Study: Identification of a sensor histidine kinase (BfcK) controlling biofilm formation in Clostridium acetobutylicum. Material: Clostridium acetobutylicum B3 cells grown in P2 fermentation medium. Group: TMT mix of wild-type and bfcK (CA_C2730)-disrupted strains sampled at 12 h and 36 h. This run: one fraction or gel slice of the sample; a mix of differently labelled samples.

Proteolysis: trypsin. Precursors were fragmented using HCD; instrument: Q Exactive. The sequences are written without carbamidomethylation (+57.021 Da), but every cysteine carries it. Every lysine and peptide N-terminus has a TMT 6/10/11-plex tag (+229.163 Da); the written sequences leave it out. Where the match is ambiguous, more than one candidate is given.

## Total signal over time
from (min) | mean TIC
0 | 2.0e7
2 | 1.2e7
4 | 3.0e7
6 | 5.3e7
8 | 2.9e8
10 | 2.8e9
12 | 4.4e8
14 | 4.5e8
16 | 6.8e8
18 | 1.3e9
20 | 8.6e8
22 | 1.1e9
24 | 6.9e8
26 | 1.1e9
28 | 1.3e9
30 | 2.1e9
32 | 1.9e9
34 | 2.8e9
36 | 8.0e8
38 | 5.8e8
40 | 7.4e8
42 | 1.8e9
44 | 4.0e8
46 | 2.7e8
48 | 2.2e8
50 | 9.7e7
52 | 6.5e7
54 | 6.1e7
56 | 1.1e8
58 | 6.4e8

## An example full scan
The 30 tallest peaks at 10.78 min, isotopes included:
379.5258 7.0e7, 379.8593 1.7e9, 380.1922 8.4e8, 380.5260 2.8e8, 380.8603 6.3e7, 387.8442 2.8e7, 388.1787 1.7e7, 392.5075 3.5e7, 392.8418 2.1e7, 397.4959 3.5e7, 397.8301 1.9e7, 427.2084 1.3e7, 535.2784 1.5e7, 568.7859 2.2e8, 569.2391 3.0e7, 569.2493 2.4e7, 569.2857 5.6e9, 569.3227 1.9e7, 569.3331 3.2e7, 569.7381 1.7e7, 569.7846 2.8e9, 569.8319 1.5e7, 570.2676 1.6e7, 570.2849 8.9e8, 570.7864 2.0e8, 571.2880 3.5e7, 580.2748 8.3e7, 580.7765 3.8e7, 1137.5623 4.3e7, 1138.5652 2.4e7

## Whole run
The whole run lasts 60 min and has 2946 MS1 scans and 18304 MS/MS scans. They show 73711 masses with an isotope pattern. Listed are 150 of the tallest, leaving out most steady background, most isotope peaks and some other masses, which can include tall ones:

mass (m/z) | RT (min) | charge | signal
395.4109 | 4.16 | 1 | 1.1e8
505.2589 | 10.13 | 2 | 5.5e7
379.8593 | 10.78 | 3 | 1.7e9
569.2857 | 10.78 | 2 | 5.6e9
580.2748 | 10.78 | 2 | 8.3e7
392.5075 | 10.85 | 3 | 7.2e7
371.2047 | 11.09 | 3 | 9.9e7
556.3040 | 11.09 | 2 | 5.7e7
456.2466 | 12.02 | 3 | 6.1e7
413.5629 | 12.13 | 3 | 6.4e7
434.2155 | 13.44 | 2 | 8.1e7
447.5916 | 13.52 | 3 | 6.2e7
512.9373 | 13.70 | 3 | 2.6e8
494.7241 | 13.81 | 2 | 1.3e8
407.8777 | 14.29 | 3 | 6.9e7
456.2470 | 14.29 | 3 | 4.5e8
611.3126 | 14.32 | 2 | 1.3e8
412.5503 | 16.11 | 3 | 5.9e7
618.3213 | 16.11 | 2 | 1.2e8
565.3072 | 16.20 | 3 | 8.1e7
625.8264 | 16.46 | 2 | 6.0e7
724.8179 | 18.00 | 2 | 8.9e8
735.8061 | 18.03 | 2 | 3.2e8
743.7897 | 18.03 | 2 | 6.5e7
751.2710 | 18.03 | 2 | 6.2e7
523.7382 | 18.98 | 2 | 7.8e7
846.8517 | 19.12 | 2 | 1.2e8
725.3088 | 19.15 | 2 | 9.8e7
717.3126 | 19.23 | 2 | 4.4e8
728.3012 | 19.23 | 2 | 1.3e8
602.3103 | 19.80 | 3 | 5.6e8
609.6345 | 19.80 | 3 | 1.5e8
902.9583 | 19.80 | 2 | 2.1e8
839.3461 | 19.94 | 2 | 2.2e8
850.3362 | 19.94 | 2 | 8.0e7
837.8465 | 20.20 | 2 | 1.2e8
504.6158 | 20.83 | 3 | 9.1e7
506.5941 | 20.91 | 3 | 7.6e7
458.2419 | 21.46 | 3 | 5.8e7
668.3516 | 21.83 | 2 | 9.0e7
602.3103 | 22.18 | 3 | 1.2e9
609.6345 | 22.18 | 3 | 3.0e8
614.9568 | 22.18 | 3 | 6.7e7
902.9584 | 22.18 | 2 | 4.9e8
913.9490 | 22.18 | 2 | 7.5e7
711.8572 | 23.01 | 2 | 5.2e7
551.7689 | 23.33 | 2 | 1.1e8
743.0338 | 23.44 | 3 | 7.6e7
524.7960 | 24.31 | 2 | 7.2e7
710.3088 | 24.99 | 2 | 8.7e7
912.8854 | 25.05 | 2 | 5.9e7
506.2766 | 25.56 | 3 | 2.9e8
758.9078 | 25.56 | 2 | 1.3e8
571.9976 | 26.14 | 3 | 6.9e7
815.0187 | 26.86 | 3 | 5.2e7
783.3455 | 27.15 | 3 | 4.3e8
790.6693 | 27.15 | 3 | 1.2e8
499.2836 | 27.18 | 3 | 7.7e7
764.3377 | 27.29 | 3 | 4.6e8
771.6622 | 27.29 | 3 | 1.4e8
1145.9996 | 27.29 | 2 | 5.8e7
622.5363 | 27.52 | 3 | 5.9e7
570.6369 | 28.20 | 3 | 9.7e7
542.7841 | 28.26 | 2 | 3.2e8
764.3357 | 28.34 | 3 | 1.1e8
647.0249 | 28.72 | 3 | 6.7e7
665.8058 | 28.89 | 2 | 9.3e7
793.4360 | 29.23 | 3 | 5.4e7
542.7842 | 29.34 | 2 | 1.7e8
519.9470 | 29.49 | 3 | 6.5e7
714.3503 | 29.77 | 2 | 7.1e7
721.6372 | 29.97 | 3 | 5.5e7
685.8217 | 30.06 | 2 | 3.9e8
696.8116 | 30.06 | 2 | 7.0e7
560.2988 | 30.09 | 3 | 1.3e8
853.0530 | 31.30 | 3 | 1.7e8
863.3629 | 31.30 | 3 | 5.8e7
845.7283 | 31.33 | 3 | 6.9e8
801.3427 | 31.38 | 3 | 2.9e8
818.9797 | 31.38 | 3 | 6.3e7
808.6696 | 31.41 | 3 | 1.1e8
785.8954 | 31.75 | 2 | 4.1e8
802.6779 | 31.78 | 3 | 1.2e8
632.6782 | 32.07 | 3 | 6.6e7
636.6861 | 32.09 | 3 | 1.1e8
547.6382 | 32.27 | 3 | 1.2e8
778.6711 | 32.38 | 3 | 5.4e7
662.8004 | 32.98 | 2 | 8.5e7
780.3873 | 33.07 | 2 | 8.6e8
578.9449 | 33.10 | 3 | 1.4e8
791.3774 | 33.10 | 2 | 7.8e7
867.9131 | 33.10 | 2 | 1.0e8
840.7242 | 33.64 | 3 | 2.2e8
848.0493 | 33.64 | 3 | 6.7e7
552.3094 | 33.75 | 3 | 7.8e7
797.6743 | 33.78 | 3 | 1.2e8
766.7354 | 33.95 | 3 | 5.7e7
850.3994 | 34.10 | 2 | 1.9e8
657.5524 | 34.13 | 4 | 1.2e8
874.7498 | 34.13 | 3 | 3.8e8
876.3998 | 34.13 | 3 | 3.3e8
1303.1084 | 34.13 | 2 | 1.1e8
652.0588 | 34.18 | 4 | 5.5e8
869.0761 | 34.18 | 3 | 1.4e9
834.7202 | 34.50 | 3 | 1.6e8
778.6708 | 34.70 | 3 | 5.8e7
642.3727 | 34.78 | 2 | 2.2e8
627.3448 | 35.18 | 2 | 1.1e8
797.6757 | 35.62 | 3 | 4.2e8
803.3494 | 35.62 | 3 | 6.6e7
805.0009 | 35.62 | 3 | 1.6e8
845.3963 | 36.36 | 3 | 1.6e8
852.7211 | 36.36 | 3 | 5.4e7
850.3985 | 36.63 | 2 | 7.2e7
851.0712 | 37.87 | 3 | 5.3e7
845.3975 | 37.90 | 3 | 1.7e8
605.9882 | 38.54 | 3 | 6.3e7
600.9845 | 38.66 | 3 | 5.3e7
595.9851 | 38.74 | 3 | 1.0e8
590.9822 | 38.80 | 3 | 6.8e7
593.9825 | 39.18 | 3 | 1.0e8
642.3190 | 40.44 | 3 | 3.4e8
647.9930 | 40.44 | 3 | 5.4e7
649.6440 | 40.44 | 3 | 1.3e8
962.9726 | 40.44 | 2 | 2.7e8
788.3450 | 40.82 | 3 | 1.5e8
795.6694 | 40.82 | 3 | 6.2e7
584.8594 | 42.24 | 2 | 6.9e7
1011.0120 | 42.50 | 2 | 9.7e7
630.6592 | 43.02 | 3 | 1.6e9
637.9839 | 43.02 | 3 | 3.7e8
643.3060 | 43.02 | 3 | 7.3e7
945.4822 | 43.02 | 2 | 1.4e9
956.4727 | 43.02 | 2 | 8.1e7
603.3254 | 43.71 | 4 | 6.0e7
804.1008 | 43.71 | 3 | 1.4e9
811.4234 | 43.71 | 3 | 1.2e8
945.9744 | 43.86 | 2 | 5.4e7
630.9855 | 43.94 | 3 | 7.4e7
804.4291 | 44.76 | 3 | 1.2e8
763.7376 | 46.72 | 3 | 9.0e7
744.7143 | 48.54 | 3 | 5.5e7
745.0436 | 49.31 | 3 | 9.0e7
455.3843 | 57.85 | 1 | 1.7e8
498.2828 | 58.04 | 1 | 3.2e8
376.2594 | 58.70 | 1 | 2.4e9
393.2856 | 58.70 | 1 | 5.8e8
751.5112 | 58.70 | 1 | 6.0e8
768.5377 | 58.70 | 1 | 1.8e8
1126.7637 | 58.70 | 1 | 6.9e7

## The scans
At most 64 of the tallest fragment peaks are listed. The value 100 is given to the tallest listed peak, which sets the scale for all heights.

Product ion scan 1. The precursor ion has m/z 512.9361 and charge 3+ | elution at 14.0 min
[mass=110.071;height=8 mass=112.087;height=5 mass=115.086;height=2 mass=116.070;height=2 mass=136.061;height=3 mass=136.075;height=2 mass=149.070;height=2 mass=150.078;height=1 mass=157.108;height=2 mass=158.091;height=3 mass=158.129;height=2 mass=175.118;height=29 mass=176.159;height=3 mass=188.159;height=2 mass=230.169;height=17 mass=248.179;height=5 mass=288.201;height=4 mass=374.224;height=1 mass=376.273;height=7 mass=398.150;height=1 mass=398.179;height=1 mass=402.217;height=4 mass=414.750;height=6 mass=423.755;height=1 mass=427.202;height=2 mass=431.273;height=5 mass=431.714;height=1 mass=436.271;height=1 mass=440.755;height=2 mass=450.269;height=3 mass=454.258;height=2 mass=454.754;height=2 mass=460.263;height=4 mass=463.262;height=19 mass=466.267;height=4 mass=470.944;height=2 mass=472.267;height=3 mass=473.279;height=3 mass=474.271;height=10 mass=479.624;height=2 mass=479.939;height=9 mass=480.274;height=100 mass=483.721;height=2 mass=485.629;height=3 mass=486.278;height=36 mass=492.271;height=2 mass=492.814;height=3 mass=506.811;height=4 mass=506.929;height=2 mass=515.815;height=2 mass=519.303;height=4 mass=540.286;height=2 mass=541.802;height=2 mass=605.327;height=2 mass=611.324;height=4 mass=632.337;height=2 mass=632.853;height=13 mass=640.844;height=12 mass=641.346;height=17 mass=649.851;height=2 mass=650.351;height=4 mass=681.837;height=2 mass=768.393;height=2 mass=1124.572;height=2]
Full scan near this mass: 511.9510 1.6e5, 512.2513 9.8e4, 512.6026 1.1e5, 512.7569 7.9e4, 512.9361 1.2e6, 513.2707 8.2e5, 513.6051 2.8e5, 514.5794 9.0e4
Best candidate: GDKS[+79.9663]AIHDR (confidence 99%)
Fragment annotation: 480.274 = prec-H3PO4+++; 175.118 = y1; 230.169 = whole tag; 632.853 = b8-H3PO4++; 110.071 = immonium H; 414.750 = b4-H3PO4++; 112.087 = immonium R-NH3; 402.217 = b2; 519.303 = y7-H3PO4++; 506.811 = b6-H3PO4++; 611.324 = y5; 450.269 = b5-H3PO4++; 158.091 = y1-NH3; 506.929 = prec-H2O+++; 427.202 = y3; 681.837 = b8++; 157.108 = y1-H2O; 540.286 = y4; 374.224 = a2

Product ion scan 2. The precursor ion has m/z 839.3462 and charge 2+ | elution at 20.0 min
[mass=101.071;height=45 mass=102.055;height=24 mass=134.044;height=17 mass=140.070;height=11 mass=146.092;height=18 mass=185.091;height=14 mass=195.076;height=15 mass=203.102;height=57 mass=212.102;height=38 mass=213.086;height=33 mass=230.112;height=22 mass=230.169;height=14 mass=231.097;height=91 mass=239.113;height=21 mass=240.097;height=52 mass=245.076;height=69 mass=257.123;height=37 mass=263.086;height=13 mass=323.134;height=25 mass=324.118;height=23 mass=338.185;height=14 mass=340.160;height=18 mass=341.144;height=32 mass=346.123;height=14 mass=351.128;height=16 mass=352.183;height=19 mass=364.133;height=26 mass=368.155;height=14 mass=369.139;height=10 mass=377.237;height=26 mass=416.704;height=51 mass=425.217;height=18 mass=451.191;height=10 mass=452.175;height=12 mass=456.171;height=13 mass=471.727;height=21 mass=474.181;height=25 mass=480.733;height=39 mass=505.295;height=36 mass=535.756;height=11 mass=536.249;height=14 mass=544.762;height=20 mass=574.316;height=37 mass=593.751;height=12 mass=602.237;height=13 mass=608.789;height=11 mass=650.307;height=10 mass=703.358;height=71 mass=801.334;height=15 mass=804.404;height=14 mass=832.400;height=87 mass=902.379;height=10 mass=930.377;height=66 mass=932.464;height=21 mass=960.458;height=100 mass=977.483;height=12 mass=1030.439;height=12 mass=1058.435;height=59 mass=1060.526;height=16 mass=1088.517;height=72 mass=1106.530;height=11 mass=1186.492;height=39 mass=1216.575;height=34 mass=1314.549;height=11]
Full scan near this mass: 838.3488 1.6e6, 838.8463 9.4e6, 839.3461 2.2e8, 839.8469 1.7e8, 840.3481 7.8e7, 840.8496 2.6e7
Best candidate: FQS[+79.9663]EEQQQTED (confidence 99%)
Fragment annotation: 960.458 = b6-H3PO4; 231.097 = internal TE; 832.400 = b5-H3PO4; 1088.517 = b7-H3PO4; 703.358 = b4-H3PO4; 245.076 = y2-H2O; 930.377 = b5; 1058.435 = b6; 203.102 = internal TE-CO; 101.071 = immonium Q; 1186.492 = b7; 212.102 = internal QT-H2O; 574.316 = b3-H3PO4; 257.123 = internal QQ; 505.295 = b2; 1216.575 = b8-H3PO4; 213.086 = internal TE-H2O; 377.237 = b1; 364.133 = y3; 474.181 = y4-H2O; 102.055 = immonium E; 230.112 = internal QT; 134.044 = y1; 801.334 = b4; 346.123 = y3-H2O; 230.169 = whole tag; 602.237 = y5-H2O; 263.086 = y2; 1030.439 = a6; 1314.549 = b8; 902.379 = a5

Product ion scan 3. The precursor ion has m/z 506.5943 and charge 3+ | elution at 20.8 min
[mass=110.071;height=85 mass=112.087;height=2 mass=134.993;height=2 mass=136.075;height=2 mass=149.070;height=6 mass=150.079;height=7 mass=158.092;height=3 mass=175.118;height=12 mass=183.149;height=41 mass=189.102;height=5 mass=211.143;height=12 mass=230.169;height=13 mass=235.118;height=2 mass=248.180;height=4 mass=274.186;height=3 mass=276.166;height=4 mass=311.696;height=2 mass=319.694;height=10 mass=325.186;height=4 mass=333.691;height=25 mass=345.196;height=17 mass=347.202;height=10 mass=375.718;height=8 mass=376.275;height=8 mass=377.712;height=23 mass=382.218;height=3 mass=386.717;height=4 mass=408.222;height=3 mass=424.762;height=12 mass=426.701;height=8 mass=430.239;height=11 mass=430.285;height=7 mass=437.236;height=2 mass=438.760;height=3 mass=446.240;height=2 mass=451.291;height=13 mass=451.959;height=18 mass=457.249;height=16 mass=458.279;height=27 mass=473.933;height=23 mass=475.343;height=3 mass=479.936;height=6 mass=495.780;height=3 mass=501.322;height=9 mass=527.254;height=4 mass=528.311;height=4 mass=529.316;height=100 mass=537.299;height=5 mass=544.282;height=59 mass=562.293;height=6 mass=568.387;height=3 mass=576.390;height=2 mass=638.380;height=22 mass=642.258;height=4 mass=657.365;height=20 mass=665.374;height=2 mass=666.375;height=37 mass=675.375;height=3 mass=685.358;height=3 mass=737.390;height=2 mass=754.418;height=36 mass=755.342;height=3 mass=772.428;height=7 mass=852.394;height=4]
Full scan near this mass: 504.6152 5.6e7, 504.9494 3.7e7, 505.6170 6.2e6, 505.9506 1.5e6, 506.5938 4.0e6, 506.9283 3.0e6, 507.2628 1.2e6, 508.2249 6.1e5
Best candidate: DIAHPINT[+79.9663]ATR (confidence 99%)
Fragment annotation: 529.316 = b3; 110.071 = immonium H; 544.282 = y5-H3PO4; 183.149 = internal PI-CO; 666.375 = b4; 754.418 = y7-H3PO4; 458.279 = b2; 333.691 = b4++; 473.933 = prec-H3PO4+++; 377.712 = y7-H3PO4++; 638.380 = a4; 657.365 = y6-H3PO4; 345.196 = b1; 230.169 = whole tag; 175.118 = y1; 211.143 = internal PI; 430.239 = y4-H3PO4; 347.202 = y3; 501.322 = a3; 426.701 = y7++; 430.285 = a2; 537.299 = b8-H3PO4++; 276.166 = y2; 325.186 = internal PIN; 852.394 = y7; 642.258 = y5; 382.218 = b5++; 755.342 = y6; 495.780 = b7++; 158.092 = y1-NH3; 438.760 = b6++; 112.087 = immonium R-NH3; 235.118 = internal HP; 446.240 = y8-H3PO4++

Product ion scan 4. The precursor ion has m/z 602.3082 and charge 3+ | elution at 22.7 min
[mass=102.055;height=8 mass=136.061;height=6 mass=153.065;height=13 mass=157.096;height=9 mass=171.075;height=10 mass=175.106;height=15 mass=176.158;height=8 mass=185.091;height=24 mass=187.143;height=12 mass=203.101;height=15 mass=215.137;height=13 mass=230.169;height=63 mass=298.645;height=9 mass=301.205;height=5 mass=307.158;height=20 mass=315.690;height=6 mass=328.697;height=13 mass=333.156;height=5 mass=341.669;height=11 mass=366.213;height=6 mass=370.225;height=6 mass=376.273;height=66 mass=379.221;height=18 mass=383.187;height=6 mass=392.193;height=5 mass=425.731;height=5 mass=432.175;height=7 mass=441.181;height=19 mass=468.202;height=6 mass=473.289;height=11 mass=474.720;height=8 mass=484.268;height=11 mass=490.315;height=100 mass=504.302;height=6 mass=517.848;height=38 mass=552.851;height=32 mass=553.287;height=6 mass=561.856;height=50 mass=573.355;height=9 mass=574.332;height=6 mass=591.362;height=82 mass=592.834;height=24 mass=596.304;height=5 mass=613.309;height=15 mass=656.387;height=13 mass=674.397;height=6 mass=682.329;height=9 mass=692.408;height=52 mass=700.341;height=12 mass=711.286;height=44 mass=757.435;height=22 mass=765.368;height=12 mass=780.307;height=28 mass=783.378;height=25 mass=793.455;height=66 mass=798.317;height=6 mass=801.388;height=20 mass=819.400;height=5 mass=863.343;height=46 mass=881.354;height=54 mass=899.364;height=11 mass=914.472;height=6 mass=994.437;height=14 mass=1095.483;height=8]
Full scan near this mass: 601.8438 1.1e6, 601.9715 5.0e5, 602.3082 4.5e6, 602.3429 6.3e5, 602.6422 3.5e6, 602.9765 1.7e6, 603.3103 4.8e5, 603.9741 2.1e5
Best candidate: AS[+79.9663]NESTITTTNK (confidence 99%)
Fragment annotation: 490.315 = y2; 591.362 = y3; 793.455 = y5; 376.273 = y1; 230.169 = whole tag; 881.354 = b6-H2O; 692.408 = y4; 711.286 = b4; 780.307 = b5-H2O; 185.091 = internal TT-H2O; 801.388 = b6-H3PO4; 203.101 = internal TT; 613.309 = b4-H3PO4; 175.106 = internal TT-CO; 994.437 = b7-H2O; 215.137 = internal TI; 187.143 = internal TI-CO; 700.341 = b5-H3PO4; 473.289 = y2-NH3; 484.268 = b3-H3PO4; 899.364 = b6; 573.355 = y3-H2O; 1095.483 = b8-H2O; 102.055 = immonium E; 798.317 = b5; 574.332 = y3-NH3; 504.302 = y7++; 914.472 = b7-H3PO4; 468.202 = b2; 370.225 = b2-H3PO4; 674.397 = y4-H2O; 596.304 = prec-H2O+++; 301.205 = b1

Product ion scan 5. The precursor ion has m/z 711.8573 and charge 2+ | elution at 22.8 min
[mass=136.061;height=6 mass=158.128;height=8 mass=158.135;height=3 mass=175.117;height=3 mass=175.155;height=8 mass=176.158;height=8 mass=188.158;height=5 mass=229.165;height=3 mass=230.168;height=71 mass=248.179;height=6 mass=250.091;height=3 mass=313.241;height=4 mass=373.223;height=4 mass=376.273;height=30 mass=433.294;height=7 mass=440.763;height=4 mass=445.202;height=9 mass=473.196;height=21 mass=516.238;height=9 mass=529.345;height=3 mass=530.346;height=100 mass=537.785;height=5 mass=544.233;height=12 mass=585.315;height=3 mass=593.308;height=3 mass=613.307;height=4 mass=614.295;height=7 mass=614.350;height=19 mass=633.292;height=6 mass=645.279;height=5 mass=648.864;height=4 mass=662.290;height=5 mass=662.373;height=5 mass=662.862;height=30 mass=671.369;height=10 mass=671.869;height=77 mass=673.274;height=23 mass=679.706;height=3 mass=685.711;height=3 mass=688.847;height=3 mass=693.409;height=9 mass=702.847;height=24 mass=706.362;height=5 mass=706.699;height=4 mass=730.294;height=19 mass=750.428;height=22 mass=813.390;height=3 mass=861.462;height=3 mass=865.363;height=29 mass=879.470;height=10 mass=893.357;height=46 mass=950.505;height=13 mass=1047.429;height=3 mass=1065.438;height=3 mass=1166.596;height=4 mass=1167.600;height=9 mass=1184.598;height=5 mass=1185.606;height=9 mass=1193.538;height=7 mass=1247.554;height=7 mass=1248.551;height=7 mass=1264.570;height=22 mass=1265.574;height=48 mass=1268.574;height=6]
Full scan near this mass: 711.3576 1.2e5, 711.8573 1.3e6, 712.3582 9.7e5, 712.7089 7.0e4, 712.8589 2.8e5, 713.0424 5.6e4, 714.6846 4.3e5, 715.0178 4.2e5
Best candidate: Y[+79.9663]AEGYPGK (confidence 99%)
Fragment annotation: 530.346 = y3; 230.168 = whole tag; 893.357 = b5; 662.862 = prec-H3PO4++; 376.273 = y1; 865.363 = a5; 702.847 = prec-H2O++; 673.274 = b3; 750.428 = y5; 473.196 = b1; 730.294 = b4; 950.505 = y7; 544.233 = b2; 879.470 = y6; 693.409 = y4; 445.202 = a1; 516.238 = a2; 433.294 = y2; 645.279 = a3; 1047.429 = b7; 861.462 = y6-H2O

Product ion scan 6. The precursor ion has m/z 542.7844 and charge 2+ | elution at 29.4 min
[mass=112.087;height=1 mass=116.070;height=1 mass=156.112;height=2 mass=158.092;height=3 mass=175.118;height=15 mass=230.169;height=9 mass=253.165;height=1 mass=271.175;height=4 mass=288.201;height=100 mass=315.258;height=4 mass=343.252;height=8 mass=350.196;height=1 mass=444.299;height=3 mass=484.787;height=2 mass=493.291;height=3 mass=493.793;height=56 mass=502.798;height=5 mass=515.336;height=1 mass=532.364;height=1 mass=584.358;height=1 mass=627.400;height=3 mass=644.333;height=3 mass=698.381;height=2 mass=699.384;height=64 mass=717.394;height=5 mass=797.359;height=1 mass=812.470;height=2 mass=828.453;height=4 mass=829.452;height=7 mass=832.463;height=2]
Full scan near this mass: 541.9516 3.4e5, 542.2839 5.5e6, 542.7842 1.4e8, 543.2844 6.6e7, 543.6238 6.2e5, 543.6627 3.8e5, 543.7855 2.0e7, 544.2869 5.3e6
Best candidate: LTAS[+79.9663]DIR (confidence 95%)
Fragment annotation: 288.201 = y2; 699.384 = b5-H3PO4; 493.793 = prec-H3PO4++; 175.118 = y1; 230.169 = whole tag; 343.252 = b1; 315.258 = a1; 271.175 = y2-NH3; 158.092 = y1-NH3; 444.299 = b2; 644.333 = y6-H3PO4; 812.470 = b6-H3PO4; 584.358 = b4-H3PO4; 515.336 = b3; 112.087 = immonium R-NH3; 797.359 = b5

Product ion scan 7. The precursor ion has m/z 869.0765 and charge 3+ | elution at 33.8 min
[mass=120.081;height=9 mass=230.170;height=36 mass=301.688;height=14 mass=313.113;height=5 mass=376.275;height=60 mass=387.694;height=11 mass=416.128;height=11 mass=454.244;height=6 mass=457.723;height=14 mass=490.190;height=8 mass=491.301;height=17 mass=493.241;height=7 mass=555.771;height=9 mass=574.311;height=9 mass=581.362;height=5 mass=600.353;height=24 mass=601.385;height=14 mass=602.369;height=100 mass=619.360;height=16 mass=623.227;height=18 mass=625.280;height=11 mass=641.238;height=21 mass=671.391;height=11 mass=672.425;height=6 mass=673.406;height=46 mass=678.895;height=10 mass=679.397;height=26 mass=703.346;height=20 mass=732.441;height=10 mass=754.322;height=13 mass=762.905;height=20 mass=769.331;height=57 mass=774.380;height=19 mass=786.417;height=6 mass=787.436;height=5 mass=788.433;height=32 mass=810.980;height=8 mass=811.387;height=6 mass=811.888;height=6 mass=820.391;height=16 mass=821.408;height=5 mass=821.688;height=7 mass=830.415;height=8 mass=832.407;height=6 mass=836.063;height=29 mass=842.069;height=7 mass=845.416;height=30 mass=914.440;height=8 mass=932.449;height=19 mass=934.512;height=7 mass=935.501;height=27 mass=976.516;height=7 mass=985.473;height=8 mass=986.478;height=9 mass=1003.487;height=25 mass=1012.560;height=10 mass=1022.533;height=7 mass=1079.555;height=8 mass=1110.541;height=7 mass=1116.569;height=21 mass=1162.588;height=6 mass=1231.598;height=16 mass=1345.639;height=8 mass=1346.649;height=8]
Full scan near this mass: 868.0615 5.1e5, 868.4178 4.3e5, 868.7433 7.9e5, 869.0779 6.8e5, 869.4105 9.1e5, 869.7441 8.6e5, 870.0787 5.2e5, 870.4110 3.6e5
Best candidate: SEQEAASALDNT[+79.9663]GSFDAPEK (confidence 98%)
Fragment annotation: 602.369 = y3; 376.275 = y1; 673.406 = y4; 230.170 = whole tag; 788.433 = y5; 845.416 = b6; 935.501 = y6; 1003.487 = b8; 1116.569 = b9; 703.346 = b4; 774.380 = b5; 932.449 = b7; 1231.598 = b10; 301.688 = y3++; 986.478 = b8-H2O 13C; 120.081 = immonium F; 985.473 = b8-H2O; 914.440 = b7-H2O; 1346.649 = b11 13C; 1345.639 = b11; 1079.555 = y8; 1022.533 = y7; 1162.588 = y9-H3PO4

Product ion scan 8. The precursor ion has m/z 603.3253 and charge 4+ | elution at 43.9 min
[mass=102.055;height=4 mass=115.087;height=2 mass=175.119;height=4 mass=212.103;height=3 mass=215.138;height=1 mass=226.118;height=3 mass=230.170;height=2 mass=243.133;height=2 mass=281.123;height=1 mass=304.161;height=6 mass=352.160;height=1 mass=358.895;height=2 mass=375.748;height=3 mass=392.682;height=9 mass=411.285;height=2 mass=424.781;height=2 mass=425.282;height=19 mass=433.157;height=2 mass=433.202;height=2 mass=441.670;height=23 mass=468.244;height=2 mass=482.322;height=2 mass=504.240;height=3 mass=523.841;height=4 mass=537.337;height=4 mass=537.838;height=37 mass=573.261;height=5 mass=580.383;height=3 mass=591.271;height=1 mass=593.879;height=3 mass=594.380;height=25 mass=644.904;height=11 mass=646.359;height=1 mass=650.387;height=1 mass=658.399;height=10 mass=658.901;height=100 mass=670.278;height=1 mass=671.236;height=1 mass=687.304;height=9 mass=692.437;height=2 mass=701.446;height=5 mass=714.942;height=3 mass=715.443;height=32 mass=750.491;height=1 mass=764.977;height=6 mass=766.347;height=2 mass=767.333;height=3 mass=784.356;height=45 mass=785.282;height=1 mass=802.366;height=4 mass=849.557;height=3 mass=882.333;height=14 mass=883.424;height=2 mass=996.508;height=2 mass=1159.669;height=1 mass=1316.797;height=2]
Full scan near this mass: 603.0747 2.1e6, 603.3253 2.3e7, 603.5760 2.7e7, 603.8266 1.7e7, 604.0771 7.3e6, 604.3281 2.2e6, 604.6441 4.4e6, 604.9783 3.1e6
Best candidate: YKVPQLEIVPNS[+79.9663]AEER (confidence 99%)
Fragment annotation: 658.901 = b7++; 784.356 = y7-H3PO4; 537.838 = b5++; 715.443 = b8++; 594.380 = b6++; 441.670 = y7++; 425.282 = b3++; 882.333 = y7; 687.304 = y6-H3PO4; 392.682 = y7-H3PO4++; 304.161 = y2; 764.977 = b9++; 573.261 = y5-H3PO4; 102.055 = immonium E; 175.119 = y1; 504.240 = y4; 212.103 = internal PN; 226.118 = internal PQ; 849.557 = b3; 375.748 = b2++; 243.133 = internal LE; 433.157 = y7-NH3++; 883.424 = y8-H3PO4; 996.508 = y9-H3PO4; 468.244 = internal PQLE; 230.170 = whole tag; 433.202 = y3; 1316.797 = b7; 750.491 = b2; 650.387 = b7-NH3++; 785.282 = y6; 215.138 = internal LE-CO; 671.236 = y5

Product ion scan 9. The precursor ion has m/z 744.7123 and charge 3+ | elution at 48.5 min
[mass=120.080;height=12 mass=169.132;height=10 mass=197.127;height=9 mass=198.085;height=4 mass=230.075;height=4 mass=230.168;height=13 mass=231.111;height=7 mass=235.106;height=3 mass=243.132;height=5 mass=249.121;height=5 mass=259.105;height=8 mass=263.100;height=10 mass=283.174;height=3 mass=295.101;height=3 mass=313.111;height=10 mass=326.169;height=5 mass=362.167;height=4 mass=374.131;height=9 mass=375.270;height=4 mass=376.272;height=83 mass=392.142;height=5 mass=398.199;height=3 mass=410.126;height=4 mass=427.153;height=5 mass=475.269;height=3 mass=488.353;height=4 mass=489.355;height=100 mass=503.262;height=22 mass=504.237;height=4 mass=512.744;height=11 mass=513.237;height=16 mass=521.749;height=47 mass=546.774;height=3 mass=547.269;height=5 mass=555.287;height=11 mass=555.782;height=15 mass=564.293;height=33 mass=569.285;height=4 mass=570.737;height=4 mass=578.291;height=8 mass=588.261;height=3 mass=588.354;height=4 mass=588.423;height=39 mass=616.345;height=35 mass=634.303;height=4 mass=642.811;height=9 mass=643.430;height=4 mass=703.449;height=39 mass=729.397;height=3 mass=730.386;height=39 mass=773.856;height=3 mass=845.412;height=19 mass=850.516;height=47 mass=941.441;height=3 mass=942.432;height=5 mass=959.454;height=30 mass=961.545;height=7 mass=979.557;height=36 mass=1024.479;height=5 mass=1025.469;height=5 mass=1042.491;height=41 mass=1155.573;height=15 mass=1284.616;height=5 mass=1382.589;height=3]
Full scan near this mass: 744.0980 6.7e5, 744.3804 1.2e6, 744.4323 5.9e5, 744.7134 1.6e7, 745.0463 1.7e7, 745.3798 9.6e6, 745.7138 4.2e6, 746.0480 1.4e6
Best candidate: GSEINDNT[+79.9663]IEFDVLK (confidence 99%)
Fragment annotation: 489.355 = y2; 376.272 = y1; 850.516 = y5; 1042.491 = b8-H3PO4; 703.449 = y4; 730.386 = b5; 588.423 = y3; 979.557 = y6; 616.345 = b4; 959.454 = b7; 503.262 = b3; 845.412 = b6; 1155.573 = b9-H3PO4; 230.168 = whole tag; 120.080 = immonium F; 263.100 = internal FD; 374.131 = internal EFD-H2O; 961.545 = y6-H2O; 942.432 = b7-NH3; 243.132 = internal EI; 1284.616 = b10-H3PO4; 392.142 = internal EFD; 588.354 = a4; 230.075 = internal ND; 362.167 = internal FDV; 295.101 = internal T[+79.9663]I; 235.106 = internal FD-CO; 941.441 = b7-H2O; 1382.589 = b10; 475.269 = a3

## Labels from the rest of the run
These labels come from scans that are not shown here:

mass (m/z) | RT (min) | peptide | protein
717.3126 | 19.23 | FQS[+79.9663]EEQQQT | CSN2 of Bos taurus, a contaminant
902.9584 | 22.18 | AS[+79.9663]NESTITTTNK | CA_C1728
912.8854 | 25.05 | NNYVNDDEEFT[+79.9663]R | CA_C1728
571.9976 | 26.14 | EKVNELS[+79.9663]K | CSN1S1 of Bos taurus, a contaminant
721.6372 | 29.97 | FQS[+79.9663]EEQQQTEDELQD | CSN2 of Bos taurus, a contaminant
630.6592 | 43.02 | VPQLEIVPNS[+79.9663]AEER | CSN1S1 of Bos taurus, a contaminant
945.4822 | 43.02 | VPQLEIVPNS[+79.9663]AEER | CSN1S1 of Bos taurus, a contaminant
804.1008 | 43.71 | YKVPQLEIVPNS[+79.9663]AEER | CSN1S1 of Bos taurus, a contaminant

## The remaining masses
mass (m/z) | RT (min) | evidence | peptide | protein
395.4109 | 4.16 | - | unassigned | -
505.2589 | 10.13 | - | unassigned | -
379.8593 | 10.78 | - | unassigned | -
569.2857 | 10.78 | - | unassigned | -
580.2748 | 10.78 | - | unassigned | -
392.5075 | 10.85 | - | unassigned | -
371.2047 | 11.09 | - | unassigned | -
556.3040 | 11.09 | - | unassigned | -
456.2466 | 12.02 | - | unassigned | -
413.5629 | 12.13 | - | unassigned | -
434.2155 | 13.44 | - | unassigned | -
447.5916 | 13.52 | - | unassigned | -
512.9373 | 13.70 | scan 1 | GDKS[+79.9663]AIHDR | groEL
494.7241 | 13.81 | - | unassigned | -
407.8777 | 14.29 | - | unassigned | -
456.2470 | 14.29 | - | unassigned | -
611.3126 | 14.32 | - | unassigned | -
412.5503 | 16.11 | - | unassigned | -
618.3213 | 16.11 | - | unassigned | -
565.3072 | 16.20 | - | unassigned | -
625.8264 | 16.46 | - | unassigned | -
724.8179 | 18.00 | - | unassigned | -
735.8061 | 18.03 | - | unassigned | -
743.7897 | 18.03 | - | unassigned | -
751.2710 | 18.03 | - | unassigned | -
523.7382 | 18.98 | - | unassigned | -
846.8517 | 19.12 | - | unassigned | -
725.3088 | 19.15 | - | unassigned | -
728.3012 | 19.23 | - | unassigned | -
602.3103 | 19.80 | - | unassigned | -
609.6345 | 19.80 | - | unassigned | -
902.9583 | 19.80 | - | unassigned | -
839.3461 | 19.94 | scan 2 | FQS[+79.9663]EEQQQTED | CSN2 of Bos taurus, a contaminant
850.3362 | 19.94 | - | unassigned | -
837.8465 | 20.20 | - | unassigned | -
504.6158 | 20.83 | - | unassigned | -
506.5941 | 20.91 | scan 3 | DIAHPINT[+79.9663]ATR | spoVG
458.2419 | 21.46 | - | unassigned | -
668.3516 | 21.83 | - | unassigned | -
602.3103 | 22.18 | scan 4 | AS[+79.9663]NESTITTTNK | CA_C1728
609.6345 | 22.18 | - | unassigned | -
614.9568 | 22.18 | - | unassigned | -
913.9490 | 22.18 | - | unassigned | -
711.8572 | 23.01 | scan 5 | Y[+79.9663]AEGYPGK | glyA
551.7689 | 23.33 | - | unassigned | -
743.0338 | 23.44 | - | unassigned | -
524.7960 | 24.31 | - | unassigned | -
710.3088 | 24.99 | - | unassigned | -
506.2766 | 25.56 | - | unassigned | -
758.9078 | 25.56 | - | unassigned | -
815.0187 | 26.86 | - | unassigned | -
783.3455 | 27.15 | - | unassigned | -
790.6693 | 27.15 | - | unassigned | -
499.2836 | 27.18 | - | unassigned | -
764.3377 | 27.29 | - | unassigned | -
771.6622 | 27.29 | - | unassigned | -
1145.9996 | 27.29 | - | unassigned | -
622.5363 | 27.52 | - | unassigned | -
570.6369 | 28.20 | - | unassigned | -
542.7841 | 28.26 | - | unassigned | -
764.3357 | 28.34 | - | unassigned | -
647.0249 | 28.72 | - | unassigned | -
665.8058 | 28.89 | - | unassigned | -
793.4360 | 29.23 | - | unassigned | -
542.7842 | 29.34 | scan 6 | LTAS[+79.9663]DIR | etfA
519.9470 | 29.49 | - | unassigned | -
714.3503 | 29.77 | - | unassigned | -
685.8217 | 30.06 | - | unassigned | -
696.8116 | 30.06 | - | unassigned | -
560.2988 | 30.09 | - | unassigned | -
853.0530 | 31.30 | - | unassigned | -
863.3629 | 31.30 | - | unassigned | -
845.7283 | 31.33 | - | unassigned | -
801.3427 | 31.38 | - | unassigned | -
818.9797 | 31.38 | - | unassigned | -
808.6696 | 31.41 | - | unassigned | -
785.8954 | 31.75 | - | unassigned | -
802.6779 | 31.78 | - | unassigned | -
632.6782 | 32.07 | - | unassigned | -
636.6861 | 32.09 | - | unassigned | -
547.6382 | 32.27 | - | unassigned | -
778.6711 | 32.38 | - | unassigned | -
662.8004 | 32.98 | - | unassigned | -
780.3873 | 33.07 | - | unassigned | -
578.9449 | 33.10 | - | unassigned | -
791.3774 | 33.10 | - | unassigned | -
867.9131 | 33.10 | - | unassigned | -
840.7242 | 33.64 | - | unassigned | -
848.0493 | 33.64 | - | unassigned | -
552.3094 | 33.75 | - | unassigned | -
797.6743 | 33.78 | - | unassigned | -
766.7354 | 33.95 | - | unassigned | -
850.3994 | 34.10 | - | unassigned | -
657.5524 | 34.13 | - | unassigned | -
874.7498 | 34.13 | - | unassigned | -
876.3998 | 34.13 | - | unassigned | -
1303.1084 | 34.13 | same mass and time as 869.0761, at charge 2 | SEQEAASALDNT[+79.9663]GSFDAPEK | ftsZ
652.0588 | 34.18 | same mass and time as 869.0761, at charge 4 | SEQEAASALDNT[+79.9663]GSFDAPEK | ftsZ
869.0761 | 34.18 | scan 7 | SEQEAASALDNT[+79.9663]GSFDAPEK | ftsZ
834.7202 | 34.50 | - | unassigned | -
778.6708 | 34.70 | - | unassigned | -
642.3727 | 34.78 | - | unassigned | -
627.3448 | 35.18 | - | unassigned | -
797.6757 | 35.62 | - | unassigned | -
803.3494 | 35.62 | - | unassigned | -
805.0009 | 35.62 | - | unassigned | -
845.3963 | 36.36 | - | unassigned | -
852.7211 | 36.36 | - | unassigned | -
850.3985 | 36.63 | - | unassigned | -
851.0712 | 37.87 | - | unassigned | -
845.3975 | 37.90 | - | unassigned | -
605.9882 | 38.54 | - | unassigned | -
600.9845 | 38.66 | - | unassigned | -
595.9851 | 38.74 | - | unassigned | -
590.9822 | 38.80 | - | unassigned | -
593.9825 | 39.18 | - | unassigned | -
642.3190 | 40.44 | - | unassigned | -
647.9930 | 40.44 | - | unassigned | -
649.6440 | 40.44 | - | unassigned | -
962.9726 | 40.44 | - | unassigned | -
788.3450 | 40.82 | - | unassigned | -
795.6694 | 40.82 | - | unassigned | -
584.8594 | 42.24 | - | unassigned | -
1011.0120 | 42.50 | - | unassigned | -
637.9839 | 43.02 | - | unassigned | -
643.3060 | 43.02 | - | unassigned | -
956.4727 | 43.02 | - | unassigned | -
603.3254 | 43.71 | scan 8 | YKVPQLEIVPNS[+79.9663]AEER | CSN1S1 of Bos taurus, a contaminant
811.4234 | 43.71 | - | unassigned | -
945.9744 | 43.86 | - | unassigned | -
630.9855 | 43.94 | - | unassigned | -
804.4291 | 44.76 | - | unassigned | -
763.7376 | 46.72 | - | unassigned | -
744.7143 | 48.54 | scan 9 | GSEINDNT[+79.9663]IEFDVLK | CA_C1679
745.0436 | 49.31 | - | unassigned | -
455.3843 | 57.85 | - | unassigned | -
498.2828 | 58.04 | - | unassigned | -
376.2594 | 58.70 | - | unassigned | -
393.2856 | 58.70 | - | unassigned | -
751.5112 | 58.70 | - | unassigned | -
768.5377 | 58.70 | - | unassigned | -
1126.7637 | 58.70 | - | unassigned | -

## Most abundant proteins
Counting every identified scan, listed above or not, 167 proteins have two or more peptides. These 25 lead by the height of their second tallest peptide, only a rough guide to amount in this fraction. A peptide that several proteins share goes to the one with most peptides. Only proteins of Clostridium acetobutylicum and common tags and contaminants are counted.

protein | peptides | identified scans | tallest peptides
Alpha-S1-casein (CSN1S1, P02662, Bos taurus), a common contaminant | 14 | 95 | 1.6e9 1.4e9 6.9e7
Beta-casein (CSN2, P02666, Bos taurus), a common contaminant | 13 | 68 | 4.4e8 2.2e8 1.0e8
Probable serine/threonine-protein kinase CA_C1728 (CA_C1728, Q97IC2) | 15 | 60 | 1.2e9 5.9e7 6.6e6
Cell division protein FtsZ (ftsZ, Q97IE9) | 6 | 24 | 1.4e9 2.6e7 1.7e6
Aldehyde-alcohol dehydrogenase (adhE, P33744) | 5 | 15 | 3.4e7 2.1e7 0
UPF0297 protein CA_C1679 (CA_C1679, Q97IG2) | 8 | 25 | 5.5e7 1.9e7 2.5e6
Aspartate-semialdehyde dehydrogenase (asd, Q97N16) | 6 | 21 | 1.9e7 1.5e7 4.6e6
Triosephosphate isomerase (tpiA, O52633) | 2 | 6 | 2.3e7 1.5e7
Serine hydroxymethyltransferase (glyA, Q97GV1) | 3 | 9 | 5.2e7 1.4e7 0
Phosphoglucomutase (CA_C2337, Q97GM9) | 9 | 14 | 1.6e7 1.2e7 7.0e6
Phosphocarrier protein HPr (CA_C1820, Q97I34) | 5 | 13 | 7.2e8 1.2e7 1.0e7
Phosphoenolpyruvate-protein phosphotransferase (CA_C3087, Q97EM3) | 3 | 15 | 1.3e7 1.1e7 1.8e6
Electron transfer flavoprotein subunit beta (etfB, P52040) | 2 | 4 | 9.0e6 8.2e6
ATPases with chaperone activity clpC, two ATP-binding domain (clpC, Q97EC4) | 9 | 13 | 1.7e7 7.7e6 1.9e6
Fructose-bisphosphate aldolase (CA_C0827, Q97KT9) | 6 | 29 | 8.1e6 7.5e6 1.4e6
Pyruvate:ferredoxin oxidoreductase (CA_C2229, Q97GY6) | 14 | 33 | 1.9e7 7.3e6 4.1e6
2,3-bisphosphoglycerate-independent phosphoglycerate mutase (gpmI, Q97L53) | 9 | 13 | 2.2e7 6.3e6 5.6e6
Chaperone protein DnaK (dnaK, P30721) | 10 | 24 | 1.0e7 5.5e6 3.9e6
Pyruvate kinase (pyk, O08309) | 5 | 9 | 5.6e6 5.0e6 1.2e6
Stage 0 sporulation protein A homolog (spo0A, P58253) | 8 | 12 | 4.0e7 4.8e6 1.8e6
Aspartokinase (CA_C0278, Q97MC0) | 4 | 9 | 6.6e6 4.6e6 0
Electron transfer flavoprotein subunit alpha (etfA, P52039) | 2 | 3 | 1.7e8 4.4e6
Isocitrate dehydrogenase (citC, Q97KE7) | 2 | 4 | 5.9e6 4.3e6
non-specific protein-tyrosine kinase (CA_C3040, Q97ER8) | 4 | 24 | 9.1e6 3.9e6 6.2e5
Inosine-5'-monophosphate dehydrogenase (guaB, Q97FM8) | 4 | 6 | 6.7e6 3.8e6 1.4e6